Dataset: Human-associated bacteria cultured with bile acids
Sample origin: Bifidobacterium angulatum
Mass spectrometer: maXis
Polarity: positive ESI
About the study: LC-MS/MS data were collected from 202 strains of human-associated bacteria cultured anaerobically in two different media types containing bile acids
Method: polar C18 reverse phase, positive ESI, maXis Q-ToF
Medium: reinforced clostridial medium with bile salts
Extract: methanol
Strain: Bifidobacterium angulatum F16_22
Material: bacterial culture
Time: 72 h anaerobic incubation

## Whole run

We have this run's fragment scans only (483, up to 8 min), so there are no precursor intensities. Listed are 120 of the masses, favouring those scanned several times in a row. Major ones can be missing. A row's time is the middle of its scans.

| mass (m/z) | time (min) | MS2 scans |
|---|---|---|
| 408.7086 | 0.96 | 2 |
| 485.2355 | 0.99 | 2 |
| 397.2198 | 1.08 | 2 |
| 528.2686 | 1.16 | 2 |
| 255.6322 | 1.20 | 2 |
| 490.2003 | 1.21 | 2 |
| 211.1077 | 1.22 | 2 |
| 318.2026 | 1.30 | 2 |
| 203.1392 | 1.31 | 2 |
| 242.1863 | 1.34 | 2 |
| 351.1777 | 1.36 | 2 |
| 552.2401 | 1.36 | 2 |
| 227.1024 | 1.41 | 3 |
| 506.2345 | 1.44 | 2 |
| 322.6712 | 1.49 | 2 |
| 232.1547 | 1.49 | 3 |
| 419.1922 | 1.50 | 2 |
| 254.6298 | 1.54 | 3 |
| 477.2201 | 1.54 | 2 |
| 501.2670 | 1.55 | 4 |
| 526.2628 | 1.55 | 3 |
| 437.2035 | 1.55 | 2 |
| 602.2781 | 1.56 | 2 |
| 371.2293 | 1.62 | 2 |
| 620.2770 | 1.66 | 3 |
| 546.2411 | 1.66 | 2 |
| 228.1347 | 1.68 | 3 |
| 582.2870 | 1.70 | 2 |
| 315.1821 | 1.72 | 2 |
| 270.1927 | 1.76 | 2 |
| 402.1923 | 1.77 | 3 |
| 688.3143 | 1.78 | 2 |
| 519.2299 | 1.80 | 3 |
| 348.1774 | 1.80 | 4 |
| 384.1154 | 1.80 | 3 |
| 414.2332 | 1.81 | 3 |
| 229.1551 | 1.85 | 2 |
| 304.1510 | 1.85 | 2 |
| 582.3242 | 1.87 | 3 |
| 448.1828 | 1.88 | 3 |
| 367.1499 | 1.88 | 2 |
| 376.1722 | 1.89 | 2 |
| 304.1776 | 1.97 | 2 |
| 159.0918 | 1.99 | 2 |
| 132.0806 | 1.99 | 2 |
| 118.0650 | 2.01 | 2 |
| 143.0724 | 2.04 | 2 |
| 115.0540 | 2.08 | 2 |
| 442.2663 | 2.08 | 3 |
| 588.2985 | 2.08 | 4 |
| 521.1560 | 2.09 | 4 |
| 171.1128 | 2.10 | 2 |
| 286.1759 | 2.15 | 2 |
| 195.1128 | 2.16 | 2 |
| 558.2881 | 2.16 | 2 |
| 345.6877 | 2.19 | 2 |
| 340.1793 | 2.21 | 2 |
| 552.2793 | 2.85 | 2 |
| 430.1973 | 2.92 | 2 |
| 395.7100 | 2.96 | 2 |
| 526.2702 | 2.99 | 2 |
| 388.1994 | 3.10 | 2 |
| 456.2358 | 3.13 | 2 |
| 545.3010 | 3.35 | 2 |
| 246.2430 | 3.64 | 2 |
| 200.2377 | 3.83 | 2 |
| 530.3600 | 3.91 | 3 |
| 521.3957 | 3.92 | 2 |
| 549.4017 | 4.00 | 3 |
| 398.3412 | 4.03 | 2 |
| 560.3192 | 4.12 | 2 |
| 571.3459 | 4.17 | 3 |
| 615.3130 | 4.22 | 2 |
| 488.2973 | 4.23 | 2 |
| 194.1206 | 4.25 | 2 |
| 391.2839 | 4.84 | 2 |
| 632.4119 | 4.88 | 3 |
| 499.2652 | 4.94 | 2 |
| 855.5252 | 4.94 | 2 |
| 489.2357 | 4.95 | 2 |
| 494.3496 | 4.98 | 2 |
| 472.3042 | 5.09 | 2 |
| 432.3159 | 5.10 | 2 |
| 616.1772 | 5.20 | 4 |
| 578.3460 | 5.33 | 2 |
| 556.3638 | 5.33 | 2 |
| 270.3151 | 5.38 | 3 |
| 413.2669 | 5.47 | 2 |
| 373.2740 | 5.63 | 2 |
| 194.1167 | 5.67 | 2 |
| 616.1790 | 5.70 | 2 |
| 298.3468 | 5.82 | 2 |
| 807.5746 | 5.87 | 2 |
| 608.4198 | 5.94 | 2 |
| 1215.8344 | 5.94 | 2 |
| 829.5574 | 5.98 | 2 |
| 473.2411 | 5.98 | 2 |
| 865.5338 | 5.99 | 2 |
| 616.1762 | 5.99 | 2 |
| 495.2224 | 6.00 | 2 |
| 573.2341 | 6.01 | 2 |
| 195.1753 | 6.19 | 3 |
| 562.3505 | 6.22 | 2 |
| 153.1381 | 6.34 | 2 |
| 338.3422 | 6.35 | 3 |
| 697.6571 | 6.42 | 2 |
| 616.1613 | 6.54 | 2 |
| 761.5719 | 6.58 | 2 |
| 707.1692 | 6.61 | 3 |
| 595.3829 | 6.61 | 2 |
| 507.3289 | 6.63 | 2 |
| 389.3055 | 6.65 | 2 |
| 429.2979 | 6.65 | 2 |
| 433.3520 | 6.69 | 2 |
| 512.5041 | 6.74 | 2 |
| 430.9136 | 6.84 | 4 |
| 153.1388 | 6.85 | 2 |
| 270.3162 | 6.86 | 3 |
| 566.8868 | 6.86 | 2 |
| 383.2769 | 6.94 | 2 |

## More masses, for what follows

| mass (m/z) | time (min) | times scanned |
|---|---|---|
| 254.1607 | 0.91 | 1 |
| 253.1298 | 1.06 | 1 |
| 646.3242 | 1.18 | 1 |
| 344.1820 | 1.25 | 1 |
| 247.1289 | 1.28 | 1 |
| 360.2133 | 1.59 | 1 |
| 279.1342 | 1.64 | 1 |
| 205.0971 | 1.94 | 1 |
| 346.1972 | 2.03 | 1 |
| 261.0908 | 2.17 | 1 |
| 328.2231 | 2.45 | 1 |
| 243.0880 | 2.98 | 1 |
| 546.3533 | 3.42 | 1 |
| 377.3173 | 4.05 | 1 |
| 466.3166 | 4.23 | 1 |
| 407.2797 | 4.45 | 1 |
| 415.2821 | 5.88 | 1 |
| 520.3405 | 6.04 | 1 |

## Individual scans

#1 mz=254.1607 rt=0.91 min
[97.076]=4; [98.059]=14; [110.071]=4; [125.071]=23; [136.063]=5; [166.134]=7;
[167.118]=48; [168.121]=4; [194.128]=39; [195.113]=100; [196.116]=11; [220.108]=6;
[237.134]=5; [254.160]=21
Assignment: [M+H]+ of C11H19N5O2; a weak lead is Verpacamide A, NC(N)=NCCCC1NC(=O)C2CCCN2C1=O or something close to it. Confidence 0.66. Class: Carboxylic acids and derivatives.
Peak formulas, by exact mass: 98.059 = C5H8NO+ loss of C6H12N4O; 125.071 = C6H9N2O+ loss of C5H11N3O; 166.134 = C9H16N3+ loss of C2H4N2O2; 167.118 = C9H15N2O+ loss of C2H5N3O; 194.128 = C10H16N3O+ loss of CH4N2O; 195.113 = C10H15N2O2+ loss of CH5N3; 237.134 = C11H17N4O2+ loss of NH3; 254.160 = precursor

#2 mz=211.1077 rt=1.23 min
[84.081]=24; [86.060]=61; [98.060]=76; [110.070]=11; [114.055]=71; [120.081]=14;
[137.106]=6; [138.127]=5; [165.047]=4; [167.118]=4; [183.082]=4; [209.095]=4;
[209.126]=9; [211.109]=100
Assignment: [M+H]+ of C10H14N2O3; a weak lead is Cyclic-Pro-hyp, O=C1C2CC(O)CN2C(=O)C2CCCN12 or something close to it. Confidence 0.61. Class: Carboxylic acids and derivatives.
Peak formulas, by exact mass: 84.081 = C5H10N+ loss of C5H5NO3; 86.060 = C4H8NO+ loss of C6H7NO2; 98.060 = C5H8NO+ loss of C5H7NO2; 114.055 = C5H8NO2+ loss of C5H7NO; 120.081 = C8H10N+ loss of C2H5NO3; 167.118 = C9H15N2O+ loss of CO2; 211.109 = precursor

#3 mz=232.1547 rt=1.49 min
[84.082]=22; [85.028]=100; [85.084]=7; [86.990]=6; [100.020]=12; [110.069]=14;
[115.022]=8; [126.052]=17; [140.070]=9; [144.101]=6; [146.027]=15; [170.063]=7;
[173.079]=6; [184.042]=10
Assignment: CAR 4:0, C11H21NO4, [M+H]+; acylcarnitine by its class-specific fragments.
Peak formulas, by exact mass: 85.028 = C4H5O2+ loss of C7H17NO2

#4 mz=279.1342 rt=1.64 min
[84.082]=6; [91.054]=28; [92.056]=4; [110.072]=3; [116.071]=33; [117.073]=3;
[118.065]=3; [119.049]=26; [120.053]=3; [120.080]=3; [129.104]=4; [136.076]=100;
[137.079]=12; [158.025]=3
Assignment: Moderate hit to tyrosyl-proline, NC(Cc1ccc(O)cc1)C(=O)N1CCCC1C(=O)O; C14H18N2O4 as [M+H]+. The formula is firmer than the structure. Compound class: Carboxylic acids and derivatives.
Peak formulas, by exact mass: 84.082 = C5H10N+ loss of C9H9NO4; 91.054 = C7H7+ loss of C7H12N2O4; 116.071 = C5H10NO2+ loss of C9H9NO2; 119.049 = C8H7O+ loss of C6H12N2O3; 120.080 = C8H10N+ loss of C6H9NO4; 136.076 = C8H10NO+ loss of C6H9NO3

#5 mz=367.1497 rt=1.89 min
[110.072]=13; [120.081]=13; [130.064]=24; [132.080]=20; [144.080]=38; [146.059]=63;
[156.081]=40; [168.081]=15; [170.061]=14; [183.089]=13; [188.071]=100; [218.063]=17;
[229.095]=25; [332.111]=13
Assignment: [M+H]+ of C17H22N2O7. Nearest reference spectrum 1-beta-D-Glucopyranosyl-L-tryptophan, NC(Cc1cn(C2OC(CO)C(O)C(O)C2O)c2ccccc12)C(=O)O; the fit is partial, so an isomer is as likely. Compound class: Nucleosides, nucleotides, and analogues > Nucleoside and nucleotide analogues.
Peak formulas, by exact mass: 130.064 = C9H8N+; 132.080 = C9H10N+; 144.080 = C10H10N+; 146.059 = C9H8NO+; 156.081 = C11H10N+; 168.081 = C12H10N+ loss of C5H13NO7; 170.061 = C11H8NO+ loss of C6H15NO6; 183.089 = C9H13NO3+•; 188.071 = C11H10NO2+ loss of C6H13NO5; 229.095 = C10H15NO5+•; 332.111 = C17H18NO6+ loss of H2O + NH3

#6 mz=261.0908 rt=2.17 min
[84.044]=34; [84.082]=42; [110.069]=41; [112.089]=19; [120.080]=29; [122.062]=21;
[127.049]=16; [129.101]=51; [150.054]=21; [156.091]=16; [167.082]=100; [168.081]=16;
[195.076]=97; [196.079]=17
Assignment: [M+H]+ of C10H16N2O4S; a weak lead is PyroGlu-Met, CSCCC(NC(=O)C1CCC(=O)N1)C(=O)O or something close to it. A better scan would help confirm this. Confidence 0.54.
Peak formulas, by exact mass: 84.044 = C4H6NO+ loss of C6H11NO3S; 84.082 = C5H10N+ loss of C5H7NO4S; 127.049 = C5H7N2O2+ loss of C5H10O2S; 150.054 = C8H8NO2+; 167.082 = C8H11N2O2+ loss of C2H6O2S; 195.076 = C9H11N2O3+
Chance of each structure for C10H16N2O4S [M+H]+: 12% PyroGlu-Met, CSCCC(NC(=O)C1CCC(=O)N1)C(=O)O; 88% something else

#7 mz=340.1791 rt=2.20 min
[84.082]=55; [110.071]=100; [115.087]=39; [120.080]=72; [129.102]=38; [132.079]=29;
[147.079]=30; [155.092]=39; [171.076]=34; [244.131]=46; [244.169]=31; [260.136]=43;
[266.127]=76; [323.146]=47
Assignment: [M+H]+ of C18H21N5O2; a weak lead is Alogliptin, Cn1c(=O)cc(N2CCCC(N)C2)n(Cc2ccccc2C#N)c1=O or something close to it. A better scan would help confirm this. Confidence 0.62.
Peak formulas, by exact mass: 84.082 = C5H10N+; 110.071 = C5H8N3+; 115.087 = C5H11N2O+; 120.080 = C8H10N+; 129.102 = C6H13N2O+; 147.079 = C8H9N3+•; 155.092 = C6H11N4O+ loss of C12H11NO; 171.076 = C5H9N5O2+•; 244.131 = C13H16N4O+•; 244.169 = C16H22NO+ loss of C2N4O
Chance of each structure for C18H21N5O2 [M+H]+: 35% Alogliptin, Cn1c(=O)cc(N2CCCC(N)C2)n(Cc2ccccc2C#N)c1=O; 65% something else

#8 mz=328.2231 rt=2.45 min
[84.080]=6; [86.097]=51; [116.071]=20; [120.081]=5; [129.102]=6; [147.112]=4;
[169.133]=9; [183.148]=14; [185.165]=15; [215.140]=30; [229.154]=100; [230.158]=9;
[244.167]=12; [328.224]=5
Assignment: [M+H]+ of C16H29N3O4; a weak lead is Diprotin B, CC(C)CC(NC(=O)C1CCCN1C(=O)C(N)C(C)C)C(=O)O or something close to it. Confidence 0.52.
Peak formulas, by exact mass: 84.080 = C5H10N+; 86.097 = C5H12N+; 116.071 = C5H10NO2+; 120.081 = C8H10N+; 129.102 = C6H13N2O+ loss of C10H17NO3; 147.112 = C6H15N2O2+ loss of C10H15NO2; 169.133 = C9H17N2O+ loss of C7H13NO3; 183.148 = C10H19N2O+ loss of C6H11NO3; 185.165 = C10H21N2O+ loss of C6H9NO3; 215.140 = C10H19N2O3+ loss of C6H11NO; 229.154 = C11H21N2O3+ loss of C5H9NO; 328.224 = precursor
Chance of each structure for C16H29N3O4 [M+H]+: 26% Diprotin B, CC(C)CC(NC(=O)C1CCCN1C(=O)C(N)C(C)C)C(=O)O; 14% CCC(C)C(NC(=O)C1CCCN1C(=O)C(N)C(C)C)C(=O)O; 60% something else

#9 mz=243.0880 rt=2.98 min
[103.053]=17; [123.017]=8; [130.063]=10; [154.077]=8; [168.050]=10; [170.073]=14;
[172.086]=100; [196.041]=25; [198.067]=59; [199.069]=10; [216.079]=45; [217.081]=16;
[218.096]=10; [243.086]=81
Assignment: Likely lumichrome, Cc1cc2nc3[nH]c(=O)[nH]c(=O)c3nc2cc1C (C12H10N4O2, [M+H]+). Confidence 0.83. Class: Pteridines and derivatives. A better scan would help confirm this.
Peak formulas, by exact mass: 172.086 = C10H10N3+ loss of C2HNO2; 198.067 = C11H8N3O+ loss of CH3NO; 243.086 = precursor
Chance of each structure for C12H10N4O2 [M+H]+: 83% lumichrome, Cc1cc2nc3[nH]c(=O)[nH]c(=O)c3nc2cc1C; 17% something else

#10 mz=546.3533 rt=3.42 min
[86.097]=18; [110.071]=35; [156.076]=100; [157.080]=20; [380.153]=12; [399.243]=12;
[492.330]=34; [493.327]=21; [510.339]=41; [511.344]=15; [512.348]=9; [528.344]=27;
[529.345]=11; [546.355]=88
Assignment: [M+H]+ of C30H47N3O6; a weak lead is His-CA, CC(CCC(=O)NC(Cc1cnc[nH]1)C(=O)O)C1CCC2C3C(O)CC4CC(O)CCC4(C)C3CC(O)C12C or something close to it. Confidence 0.58. Class: Steroids and steroid derivatives.
Peak formulas, by exact mass: 86.097 = C5H12N+; 110.071 = C5H8N3+; 156.076 = C6H10N3O2+; 399.243 = C27H31N2O+; 492.330 = C28H46NO6+ loss of C2H2N2; 493.327 = C27H45N2O6+ loss of C3H3N; 528.344 = C30H46N3O5+ loss of H2O; 546.355 = precursor
Chance of each structure for C30H47N3O6 [M+H]+: 7% His-CA, CC(CCC(=O)NC(Cc1cnc[nH]1)C(=O)O)C1CCC2C3C(O)CC4CC(O)CCC4(C)C3CC(O)C12C; 6% CC(CCC(=O)c1ncc(CC(N)C(=O)O)[nH]1)C1CCC2C3C(O)CC4CC(O)CCC4(C)C3CC(O)C12C; 87% something else

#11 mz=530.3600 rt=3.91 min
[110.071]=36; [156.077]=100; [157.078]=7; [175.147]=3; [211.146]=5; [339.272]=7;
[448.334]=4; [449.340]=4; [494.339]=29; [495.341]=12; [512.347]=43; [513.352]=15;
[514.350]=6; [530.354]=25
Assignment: [M+H]+ of His-DCA (C30H47N3O5); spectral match. CC(CCC(=O)NC(Cc1c[nH]cn1)C(=O)O)C1CCC2C3CCC4CC(O)CCC4(C)C3CC(O)C12C Could also be His-CDCA (CC(CCC(=O)NC(Cc1c[nH]cn1)C(=O)O)C1CCC2C3C(O)CC4CC(O)CCC4(C)C3CCC12C).
Peak formulas, by exact mass: 110.071 = C5H8N3+; 156.077 = C6H10N3O2+; 448.334 = C29H42N3O+; 494.339 = C30H44N3O3+ loss of 2 H2O; 512.347 = C30H46N3O4+ loss of H2O; 530.354 = precursor

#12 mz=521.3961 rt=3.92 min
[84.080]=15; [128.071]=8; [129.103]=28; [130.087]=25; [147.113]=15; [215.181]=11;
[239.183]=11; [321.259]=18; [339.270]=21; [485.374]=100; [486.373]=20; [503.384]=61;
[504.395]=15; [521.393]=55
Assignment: Formula C30H52N2O5, ion [M+H]+. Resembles Lys-DCA (CC(CCC(=O)NC(CCCCN)C(=O)O)C1CCC2C3CCC4CC(O)CCC4(C)C3CC(O)C12C) but not peak for peak; possibly an isomer. Could also be Lys-CDCA (CC(CCC(=O)NC(CCCCN)C(=O)O)C1CCC2C3C(O)CC4CC(O)CCC4(C)C3CCC12C).
Peak formulas, by exact mass: 84.080 = C5H10N+; 128.071 = C6H10NO2+; 129.103 = C6H13N2O+; 130.087 = C6H12NO2+; 147.113 = C6H15N2O2+; 485.374 = C30H49N2O3+ loss of 2 H2O; 503.384 = C30H51N2O4+ loss of H2O; 521.393 = precursor

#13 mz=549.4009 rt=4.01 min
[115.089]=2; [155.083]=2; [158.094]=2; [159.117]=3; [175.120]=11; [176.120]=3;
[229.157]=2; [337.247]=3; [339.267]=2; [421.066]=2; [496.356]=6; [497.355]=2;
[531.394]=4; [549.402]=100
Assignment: [M+H]+ of C30H52N4O5; probably Arg-DCA, CC(CCC(=O)NC(CCCNC(=N)N)C(=O)O)C1CCC2C3CCC4CC(O)CCC4(C)C3CC(O)C12C or a near isomer.

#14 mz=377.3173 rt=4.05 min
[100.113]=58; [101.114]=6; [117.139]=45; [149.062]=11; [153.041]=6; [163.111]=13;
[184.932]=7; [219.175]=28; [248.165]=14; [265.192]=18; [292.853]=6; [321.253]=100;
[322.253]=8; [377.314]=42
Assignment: Likely CC(C)(C)c1cc(CCC(=O)NCCCCCCN)cc(C(C)(C)C)c1O (C23H40N2O2, [M+H]+). Confidence 0.75. Class: Benzene and substituted derivatives.
Peak formulas, by exact mass: 100.113 = C6H14N+; 117.139 = C6H17N2+; 163.111 = C11H15O+; 219.175 = C15H23O+ loss of C8H18N2O; 248.165 = C15H22NO2+ loss of C8H19N; 265.192 = C15H25N2O2+ loss of C8H16; 321.253 = C19H33N2O2+ loss of C4H8; 377.314 = precursor
Chance of each structure for C23H40N2O2 [M+H]+: 75% CC(C)(C)c1cc(CCC(=O)NCCCCCCN)cc(C(C)(C)C)c1O; 25% something else

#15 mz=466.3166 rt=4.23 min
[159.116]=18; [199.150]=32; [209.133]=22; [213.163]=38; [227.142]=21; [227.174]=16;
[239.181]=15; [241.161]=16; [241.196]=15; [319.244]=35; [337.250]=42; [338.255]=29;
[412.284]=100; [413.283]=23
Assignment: [M+H]+ of C26H43NO6; probably glycocholic acid, CC(CCC(=O)NCC(=O)O)C1CCC2C3C(O)CC4CC(O)CCC4(C)C3CC(O)C12C or a near isomer. Confidence 0.74. Class: Steroids and steroid derivatives.
Peak formulas, by exact mass: 159.116 = C12H15+; 209.133 = C16H17+; 213.163 = C16H21+; 227.142 = C16H19O+; 239.181 = C18H23+; 241.196 = C18H25+; 337.250 = C24H33O+; 338.255 = C16H36NO6+ loss of C10H8; 412.284 = C26H38NO3+ loss of 3 H2O

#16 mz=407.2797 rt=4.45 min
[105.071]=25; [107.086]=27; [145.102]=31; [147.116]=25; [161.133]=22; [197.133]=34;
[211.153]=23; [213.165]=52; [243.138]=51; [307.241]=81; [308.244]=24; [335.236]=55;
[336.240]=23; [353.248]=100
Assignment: [M+H]+ of C24H38O5. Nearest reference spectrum 3-alpha-7-beta-12-keto, CC12CCC(O)CC1CC(O)C1C2CC(=O)C2(C)C(C(C)CCC(=O)O)CCC12; the fit is partial, so an isomer is as likely. Belongs to Lipids and lipid-like molecules > Steroids and steroid derivatives.
Peak formulas, by exact mass: 105.071 = C8H9+; 107.086 = C8H11+; 145.102 = C11H13+; 147.116 = C11H15+; 161.133 = C12H17+; 197.133 = C15H17+; 307.241 = C23H31+; 335.236 = C24H31O+; 353.248 = C24H33O2+ loss of 3 H2O

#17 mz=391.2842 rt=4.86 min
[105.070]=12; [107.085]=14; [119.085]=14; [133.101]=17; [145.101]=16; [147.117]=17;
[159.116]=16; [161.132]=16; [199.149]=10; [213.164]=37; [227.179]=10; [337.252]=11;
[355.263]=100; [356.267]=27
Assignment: [M+H-H2O]+, C24H40O5, CC(CCC(=O)O)C1CCC2C3C(O)CC4CC(O)CCC4(C)C3CC(O)C12C, cholic acid [level 2]. Compound class: Steroids and steroid derivatives.
Peak formulas, by exact mass: 105.070 = C8H9+; 107.085 = C8H11+; 119.085 = C9H11+; 133.101 = C10H13+; 145.101 = C11H13+; 147.117 = C11H15+; 159.116 = C12H15+; 161.132 = C12H17+; 199.149 = C15H19+ loss of C9H20O4; 213.164 = C16H21+ loss of C8H18O4; 227.179 = C17H23+ loss of C7H16O4; 337.252 = C24H33O+ loss of 3 H2O; 355.263 = C24H35O2+ loss of 2 H2O

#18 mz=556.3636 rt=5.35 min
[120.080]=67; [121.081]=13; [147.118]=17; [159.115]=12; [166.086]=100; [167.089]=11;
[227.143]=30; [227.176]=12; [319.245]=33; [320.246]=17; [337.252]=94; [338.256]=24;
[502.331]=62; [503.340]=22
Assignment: Tentative: Phe-CA (C33H49NO6, [M+H]+), CC(CCC(=O)NC(Cc1ccccc1)C(=O)O)C1CCC2C3C(O)CC4CC(O)CCC4(C)C3CC(O)C12C, or a close isomer. Could also be Phe-gMCA (CC(CCC(=O)NC(Cc1ccccc1)C(=O)O)C1CCC2C3C(O)C(O)C4CC(O)CCC4(C)C3CCC12C).
Peak formulas, by exact mass: 120.080 = C8H10N+; 147.118 = C11H15+; 166.086 = C9H12NO2+; 227.143 = C16H19O+; 337.252 = C24H33O+; 502.331 = C33H44NO3+ loss of 3 H2O; 503.340 = C33H45NO3+•

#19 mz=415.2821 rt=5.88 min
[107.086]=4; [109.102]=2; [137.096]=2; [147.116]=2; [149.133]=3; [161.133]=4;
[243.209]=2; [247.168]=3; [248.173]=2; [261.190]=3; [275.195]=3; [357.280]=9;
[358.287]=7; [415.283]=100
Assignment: [M+Na]+ of C24H40O4; probably Deoxycholic acid, CC(CCC(=O)O)C1CCC2C3CCC4CC(O)CCC4(C)C3CC(O)C12C or a near isomer. Confidence 0.82.
Peak formulas, by exact mass: 107.086 = C8H11+; 109.102 = C8H13+; 137.096 = C9H13O+; 147.116 = C11H15+; 149.133 = C11H17+; 247.168 = C16H23O2+ loss of C8H17NaO2; 357.280 = C24H37O2+; 358.287 = C24H38O2+•; 415.283 = precursor
Chance of each structure for C24H40O4 [M+Na]+: 28% Deoxycholic acid, CC(CCC(=O)O)C1CCC2C3CCC4CC(O)CCC4(C)C3CC(O)C12C; 9% Isodeoxycholic acid, CC(CCC(=O)O)C1CCC2C3C(O)CC4CCCCC4(C)C3CC(O)C12C; 7% CC(CCC(=O)O)C1CCC2C3CCC4CC(O)CCC4(C)C3C(O)CC12C; 6% CC(CCC(=O)O)C1CC(O)C2C3CCC4CC(O)CCC4(C)C3CCC12C; 4% Avideoxycholic acid, CC(CCC(=O)O)C1C(O)CC2C3CCC4CC(O)CCC4(C)C3CCC21C; 46% something else

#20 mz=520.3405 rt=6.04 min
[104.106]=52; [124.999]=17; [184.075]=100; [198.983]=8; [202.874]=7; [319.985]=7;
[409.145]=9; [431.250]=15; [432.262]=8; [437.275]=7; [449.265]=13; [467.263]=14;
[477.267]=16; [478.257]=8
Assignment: Level 3: LPC 18:2 | C26H50NO7P | [M+H]+. Double-bond position and branching are not determined.
Peak formulas, by exact mass: 104.106 = C5H14NO+; 124.999 = C2H6O4P+; 184.075 = C12H10NO+; 449.265 = C22H42O7P+ loss of C4H9N

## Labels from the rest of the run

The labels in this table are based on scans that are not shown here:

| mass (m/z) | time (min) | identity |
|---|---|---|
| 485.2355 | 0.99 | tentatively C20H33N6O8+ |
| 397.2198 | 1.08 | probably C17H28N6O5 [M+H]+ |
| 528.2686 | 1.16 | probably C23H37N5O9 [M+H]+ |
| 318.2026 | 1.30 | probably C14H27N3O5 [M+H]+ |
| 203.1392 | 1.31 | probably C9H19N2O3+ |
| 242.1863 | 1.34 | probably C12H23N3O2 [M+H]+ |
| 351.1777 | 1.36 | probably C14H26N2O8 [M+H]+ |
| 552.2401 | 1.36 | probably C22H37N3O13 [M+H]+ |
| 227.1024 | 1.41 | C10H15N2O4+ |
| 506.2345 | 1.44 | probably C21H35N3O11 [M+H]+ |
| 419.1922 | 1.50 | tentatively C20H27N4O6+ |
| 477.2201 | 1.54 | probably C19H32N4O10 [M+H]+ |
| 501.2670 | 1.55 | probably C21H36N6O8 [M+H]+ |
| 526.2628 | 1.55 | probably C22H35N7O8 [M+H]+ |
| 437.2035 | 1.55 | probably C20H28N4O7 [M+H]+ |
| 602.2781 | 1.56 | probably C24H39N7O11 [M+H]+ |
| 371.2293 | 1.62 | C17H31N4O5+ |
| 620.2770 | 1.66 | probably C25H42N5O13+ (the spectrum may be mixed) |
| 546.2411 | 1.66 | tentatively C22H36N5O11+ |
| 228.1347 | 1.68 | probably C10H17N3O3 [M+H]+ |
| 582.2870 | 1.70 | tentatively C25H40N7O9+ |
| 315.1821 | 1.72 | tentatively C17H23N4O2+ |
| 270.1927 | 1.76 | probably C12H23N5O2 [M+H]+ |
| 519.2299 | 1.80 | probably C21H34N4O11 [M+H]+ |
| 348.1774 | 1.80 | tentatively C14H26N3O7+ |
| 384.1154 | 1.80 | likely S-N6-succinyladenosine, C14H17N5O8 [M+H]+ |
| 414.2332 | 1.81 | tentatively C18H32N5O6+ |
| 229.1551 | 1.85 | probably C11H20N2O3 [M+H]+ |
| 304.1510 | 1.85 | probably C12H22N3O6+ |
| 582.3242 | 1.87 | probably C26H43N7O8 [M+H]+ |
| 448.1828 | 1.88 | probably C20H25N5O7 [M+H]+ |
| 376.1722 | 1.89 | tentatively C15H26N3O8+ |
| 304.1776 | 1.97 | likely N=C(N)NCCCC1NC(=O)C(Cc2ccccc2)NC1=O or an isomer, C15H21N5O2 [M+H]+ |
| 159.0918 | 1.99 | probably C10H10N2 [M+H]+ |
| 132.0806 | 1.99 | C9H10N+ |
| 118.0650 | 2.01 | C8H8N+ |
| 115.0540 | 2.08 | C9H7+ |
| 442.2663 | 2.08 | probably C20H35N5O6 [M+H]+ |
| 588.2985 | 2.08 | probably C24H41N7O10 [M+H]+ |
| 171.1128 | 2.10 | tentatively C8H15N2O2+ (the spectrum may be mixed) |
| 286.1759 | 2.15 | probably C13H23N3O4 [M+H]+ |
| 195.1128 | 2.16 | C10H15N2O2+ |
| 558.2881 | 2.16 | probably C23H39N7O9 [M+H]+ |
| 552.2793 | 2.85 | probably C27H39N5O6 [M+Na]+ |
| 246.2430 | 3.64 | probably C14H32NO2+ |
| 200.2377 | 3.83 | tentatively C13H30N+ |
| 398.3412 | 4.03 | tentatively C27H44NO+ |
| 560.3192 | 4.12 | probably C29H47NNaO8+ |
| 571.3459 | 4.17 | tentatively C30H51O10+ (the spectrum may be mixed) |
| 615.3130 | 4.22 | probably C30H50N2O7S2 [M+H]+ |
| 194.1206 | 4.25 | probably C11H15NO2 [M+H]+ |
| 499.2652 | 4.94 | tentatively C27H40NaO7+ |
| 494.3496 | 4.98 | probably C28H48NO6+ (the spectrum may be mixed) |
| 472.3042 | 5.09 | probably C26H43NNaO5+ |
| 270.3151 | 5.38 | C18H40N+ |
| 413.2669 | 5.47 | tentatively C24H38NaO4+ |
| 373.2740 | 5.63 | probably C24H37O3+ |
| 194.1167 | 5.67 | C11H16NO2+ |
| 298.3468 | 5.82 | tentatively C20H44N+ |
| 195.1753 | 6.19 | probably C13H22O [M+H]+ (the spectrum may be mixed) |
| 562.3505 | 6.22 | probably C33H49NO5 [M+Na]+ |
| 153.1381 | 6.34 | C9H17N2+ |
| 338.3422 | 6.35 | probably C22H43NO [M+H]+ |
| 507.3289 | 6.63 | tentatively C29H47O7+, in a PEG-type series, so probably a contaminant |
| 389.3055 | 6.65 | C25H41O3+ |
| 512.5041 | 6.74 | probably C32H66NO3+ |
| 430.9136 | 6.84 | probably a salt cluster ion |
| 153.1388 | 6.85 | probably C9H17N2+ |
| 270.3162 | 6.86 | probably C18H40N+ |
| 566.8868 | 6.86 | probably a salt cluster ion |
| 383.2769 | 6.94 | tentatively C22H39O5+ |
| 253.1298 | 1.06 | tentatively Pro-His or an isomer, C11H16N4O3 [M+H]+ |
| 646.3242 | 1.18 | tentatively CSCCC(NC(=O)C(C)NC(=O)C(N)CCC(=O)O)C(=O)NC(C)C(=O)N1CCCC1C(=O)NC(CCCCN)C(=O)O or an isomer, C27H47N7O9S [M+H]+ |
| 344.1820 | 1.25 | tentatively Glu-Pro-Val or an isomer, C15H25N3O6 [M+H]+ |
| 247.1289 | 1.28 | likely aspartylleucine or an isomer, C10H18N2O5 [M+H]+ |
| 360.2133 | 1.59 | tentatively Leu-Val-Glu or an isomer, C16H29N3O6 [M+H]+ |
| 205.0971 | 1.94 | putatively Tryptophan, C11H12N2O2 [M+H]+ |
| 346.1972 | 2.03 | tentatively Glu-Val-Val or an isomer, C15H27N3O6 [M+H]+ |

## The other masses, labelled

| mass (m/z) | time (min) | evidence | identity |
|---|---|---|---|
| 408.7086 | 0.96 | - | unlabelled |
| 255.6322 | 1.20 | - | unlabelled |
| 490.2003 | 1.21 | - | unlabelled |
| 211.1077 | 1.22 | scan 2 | tentatively Cyclic-Pro-hyp or an isomer, C10H14N2O3 [M+H]+ |
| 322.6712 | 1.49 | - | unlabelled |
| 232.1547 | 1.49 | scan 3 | CAR 4:0, C11H21NO4 [M+H]+ |
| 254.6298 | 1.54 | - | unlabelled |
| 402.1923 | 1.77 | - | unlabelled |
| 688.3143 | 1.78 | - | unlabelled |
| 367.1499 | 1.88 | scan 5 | tentatively 1-beta-D-Glucopyranosyl-L-tryptophan or an isomer, C17H22N2O7 [M+H]+ |
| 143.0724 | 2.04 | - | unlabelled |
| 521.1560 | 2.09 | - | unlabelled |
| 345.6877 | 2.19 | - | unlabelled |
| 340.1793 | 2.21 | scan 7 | tentatively Alogliptin or an isomer, C18H21N5O2 [M+H]+ |
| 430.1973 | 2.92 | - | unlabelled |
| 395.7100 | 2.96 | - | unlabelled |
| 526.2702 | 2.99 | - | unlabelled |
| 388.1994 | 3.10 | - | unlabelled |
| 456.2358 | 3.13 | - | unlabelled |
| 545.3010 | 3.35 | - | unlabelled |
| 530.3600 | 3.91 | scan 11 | putatively His-DCA or an isomer, C30H47N3O5 [M+H]+ |
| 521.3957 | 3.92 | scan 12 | tentatively Lys-DCA or an isomer, C30H52N2O5 [M+H]+ |
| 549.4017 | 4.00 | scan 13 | likely Arg-DCA or an isomer, C30H52N4O5 [M+H]+ |
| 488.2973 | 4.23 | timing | probably [M+Na]+ of the molecule that gives 466.3166 (likely glycocholic acid or an isomer) |
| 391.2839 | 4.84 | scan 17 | putatively cholic acid, C24H40O5 [M+H-H2O]+ |
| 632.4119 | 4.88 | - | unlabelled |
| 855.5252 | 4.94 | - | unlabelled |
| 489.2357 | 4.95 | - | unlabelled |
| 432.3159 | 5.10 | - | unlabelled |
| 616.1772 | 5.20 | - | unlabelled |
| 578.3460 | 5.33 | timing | probably [M+Na]+ of the molecule that gives 556.3638 (tentatively Phe-CA or an isomer) |
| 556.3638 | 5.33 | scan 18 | tentatively Phe-CA or an isomer, C33H49NO6 [M+H]+ |
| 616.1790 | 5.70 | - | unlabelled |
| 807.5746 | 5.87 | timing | probably [2M+Na]+ of the molecule that gives 415.2821 (likely Deoxycholic acid or an isomer) |
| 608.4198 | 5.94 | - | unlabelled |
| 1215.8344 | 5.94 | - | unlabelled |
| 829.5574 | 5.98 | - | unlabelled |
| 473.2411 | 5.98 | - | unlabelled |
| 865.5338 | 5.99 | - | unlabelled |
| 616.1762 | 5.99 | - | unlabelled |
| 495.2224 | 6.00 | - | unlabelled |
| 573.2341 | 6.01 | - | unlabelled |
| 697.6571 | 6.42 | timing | probably [2M+Na]+ of the molecule that gives 338.3422 (C22H43NO) |
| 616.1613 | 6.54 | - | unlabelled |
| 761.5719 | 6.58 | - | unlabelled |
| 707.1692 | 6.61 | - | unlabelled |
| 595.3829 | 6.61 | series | probably an ethoxylated polymer, in a series with steps of C2H4O |
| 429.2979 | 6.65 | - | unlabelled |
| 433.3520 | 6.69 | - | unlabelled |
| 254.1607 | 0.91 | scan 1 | tentatively Verpacamide A or an isomer, C11H19N5O2 [M+H]+ |
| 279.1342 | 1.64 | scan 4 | tentatively tyrosyl-proline or an isomer, C14H18N2O4 [M+H]+ |
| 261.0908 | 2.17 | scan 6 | tentatively PyroGlu-Met or an isomer, C10H16N2O4S [M+H]+ |
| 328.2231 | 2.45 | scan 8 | tentatively Diprotin B or an isomer, C16H29N3O4 [M+H]+ |
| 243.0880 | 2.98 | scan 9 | likely lumichrome, C12H10N4O2 [M+H]+ |
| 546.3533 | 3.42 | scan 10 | tentatively His-CA or an isomer, C30H47N3O6 [M+H]+ |
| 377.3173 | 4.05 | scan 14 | likely CC(C)(C)c1cc(CCC(=O)NCCCCCCN)cc(C(C)(C)C)c1O, C23H40N2O2 [M+H]+, usually a lab contaminant |
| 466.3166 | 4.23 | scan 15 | likely glycocholic acid or an isomer, C26H43NO6 [M+H]+ |
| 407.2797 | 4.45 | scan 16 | tentatively 3-alpha-7-beta-12-keto or an isomer, C24H38O5 [M+H]+ |
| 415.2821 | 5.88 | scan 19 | likely Deoxycholic acid or an isomer, C24H40O4 [M+Na]+ |
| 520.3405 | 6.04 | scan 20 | LPC 18:2, C26H50NO7P [M+H]+ |

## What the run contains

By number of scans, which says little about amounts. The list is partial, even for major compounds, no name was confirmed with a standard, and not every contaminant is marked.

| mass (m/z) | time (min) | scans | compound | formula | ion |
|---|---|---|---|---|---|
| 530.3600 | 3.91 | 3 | putatively His-DCA or an isomer | C30H47N3O5 | [M+H]+ |
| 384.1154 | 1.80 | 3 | likely S-N6-succinyladenosine | C14H17N5O8 | [M+H]+ |
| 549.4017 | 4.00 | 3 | likely Arg-DCA or an isomer | C30H52N4O5 | [M+H]+ |
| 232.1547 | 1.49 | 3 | CAR 4:0 | C11H21NO4 | [M+H]+ |
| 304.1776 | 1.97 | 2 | likely N=C(N)NCCCC1NC(=O)C(Cc2ccccc2)NC1=O or an isomer | C15H21N5O2 | [M+H]+ |
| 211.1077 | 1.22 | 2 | tentatively Cyclic-Pro-hyp or an isomer | C10H14N2O3 | [M+H]+ |
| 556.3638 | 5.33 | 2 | tentatively Phe-CA or an isomer | C33H49NO6 | [M+H]+ |
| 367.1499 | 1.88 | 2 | tentatively 1-beta-D-Glucopyranosyl-L-tryptophan or an isomer | C17H22N2O7 | [M+H]+ |
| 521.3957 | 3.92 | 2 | tentatively Lys-DCA or an isomer | C30H52N2O5 | [M+H]+ |
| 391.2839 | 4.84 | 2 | putatively cholic acid | C24H40O5 | [M+H-H2O]+ |
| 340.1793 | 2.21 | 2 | tentatively Alogliptin or an isomer | C18H21N5O2 | [M+H]+ |
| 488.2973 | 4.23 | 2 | likely glycocholic acid or an isomer | C26H43NO6 | probably [M+Na]+ |
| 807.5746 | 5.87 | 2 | likely Deoxycholic acid or an isomer | C24H40O4 | probably [2M+Na]+ |
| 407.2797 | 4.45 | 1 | tentatively 3-alpha-7-beta-12-keto or an isomer | C24H38O5 | [M+H]+ |
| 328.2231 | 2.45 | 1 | tentatively Diprotin B or an isomer | C16H29N3O4 | [M+H]+ |
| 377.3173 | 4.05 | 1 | likely CC(C)(C)c1cc(CCC(=O)NCCCCCCN)cc(C(C)(C)C)c1O, usually a lab contaminant | C23H40N2O2 | [M+H]+ |
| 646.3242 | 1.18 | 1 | tentatively CSCCC(NC(=O)C(C)NC(=O)C(N)CCC(=O)O)C(=O)NC(C)C(=O)N1CCCC1C(=O)NC(CCCCN)C(=O)O or an isomer | C27H47N7O9S | [M+H]+ |
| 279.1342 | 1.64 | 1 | tentatively tyrosyl-proline or an isomer | C14H18N2O4 | [M+H]+ |
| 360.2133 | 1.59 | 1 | tentatively Leu-Val-Glu or an isomer | C16H29N3O6 | [M+H]+ |
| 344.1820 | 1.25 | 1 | tentatively Glu-Pro-Val or an isomer | C15H25N3O6 | [M+H]+ |
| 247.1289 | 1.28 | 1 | likely aspartylleucine or an isomer | C10H18N2O5 | [M+H]+ |
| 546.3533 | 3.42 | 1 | tentatively His-CA or an isomer | C30H47N3O6 | [M+H]+ |
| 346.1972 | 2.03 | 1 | tentatively Glu-Val-Val or an isomer | C15H27N3O6 | [M+H]+ |
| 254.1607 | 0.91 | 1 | tentatively Verpacamide A or an isomer | C11H19N5O2 | [M+H]+ |
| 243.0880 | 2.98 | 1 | likely lumichrome | C12H10N4O2 | [M+H]+ |
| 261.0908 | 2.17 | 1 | tentatively PyroGlu-Met or an isomer | C10H16N2O4S | [M+H]+ |
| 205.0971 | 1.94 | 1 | putatively Tryptophan | C11H12N2O2 | [M+H]+ |
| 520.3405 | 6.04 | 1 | LPC 18:2 | C26H50NO7P | [M+H]+ |
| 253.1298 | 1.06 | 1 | tentatively Pro-His or an isomer | C11H16N4O3 | [M+H]+ |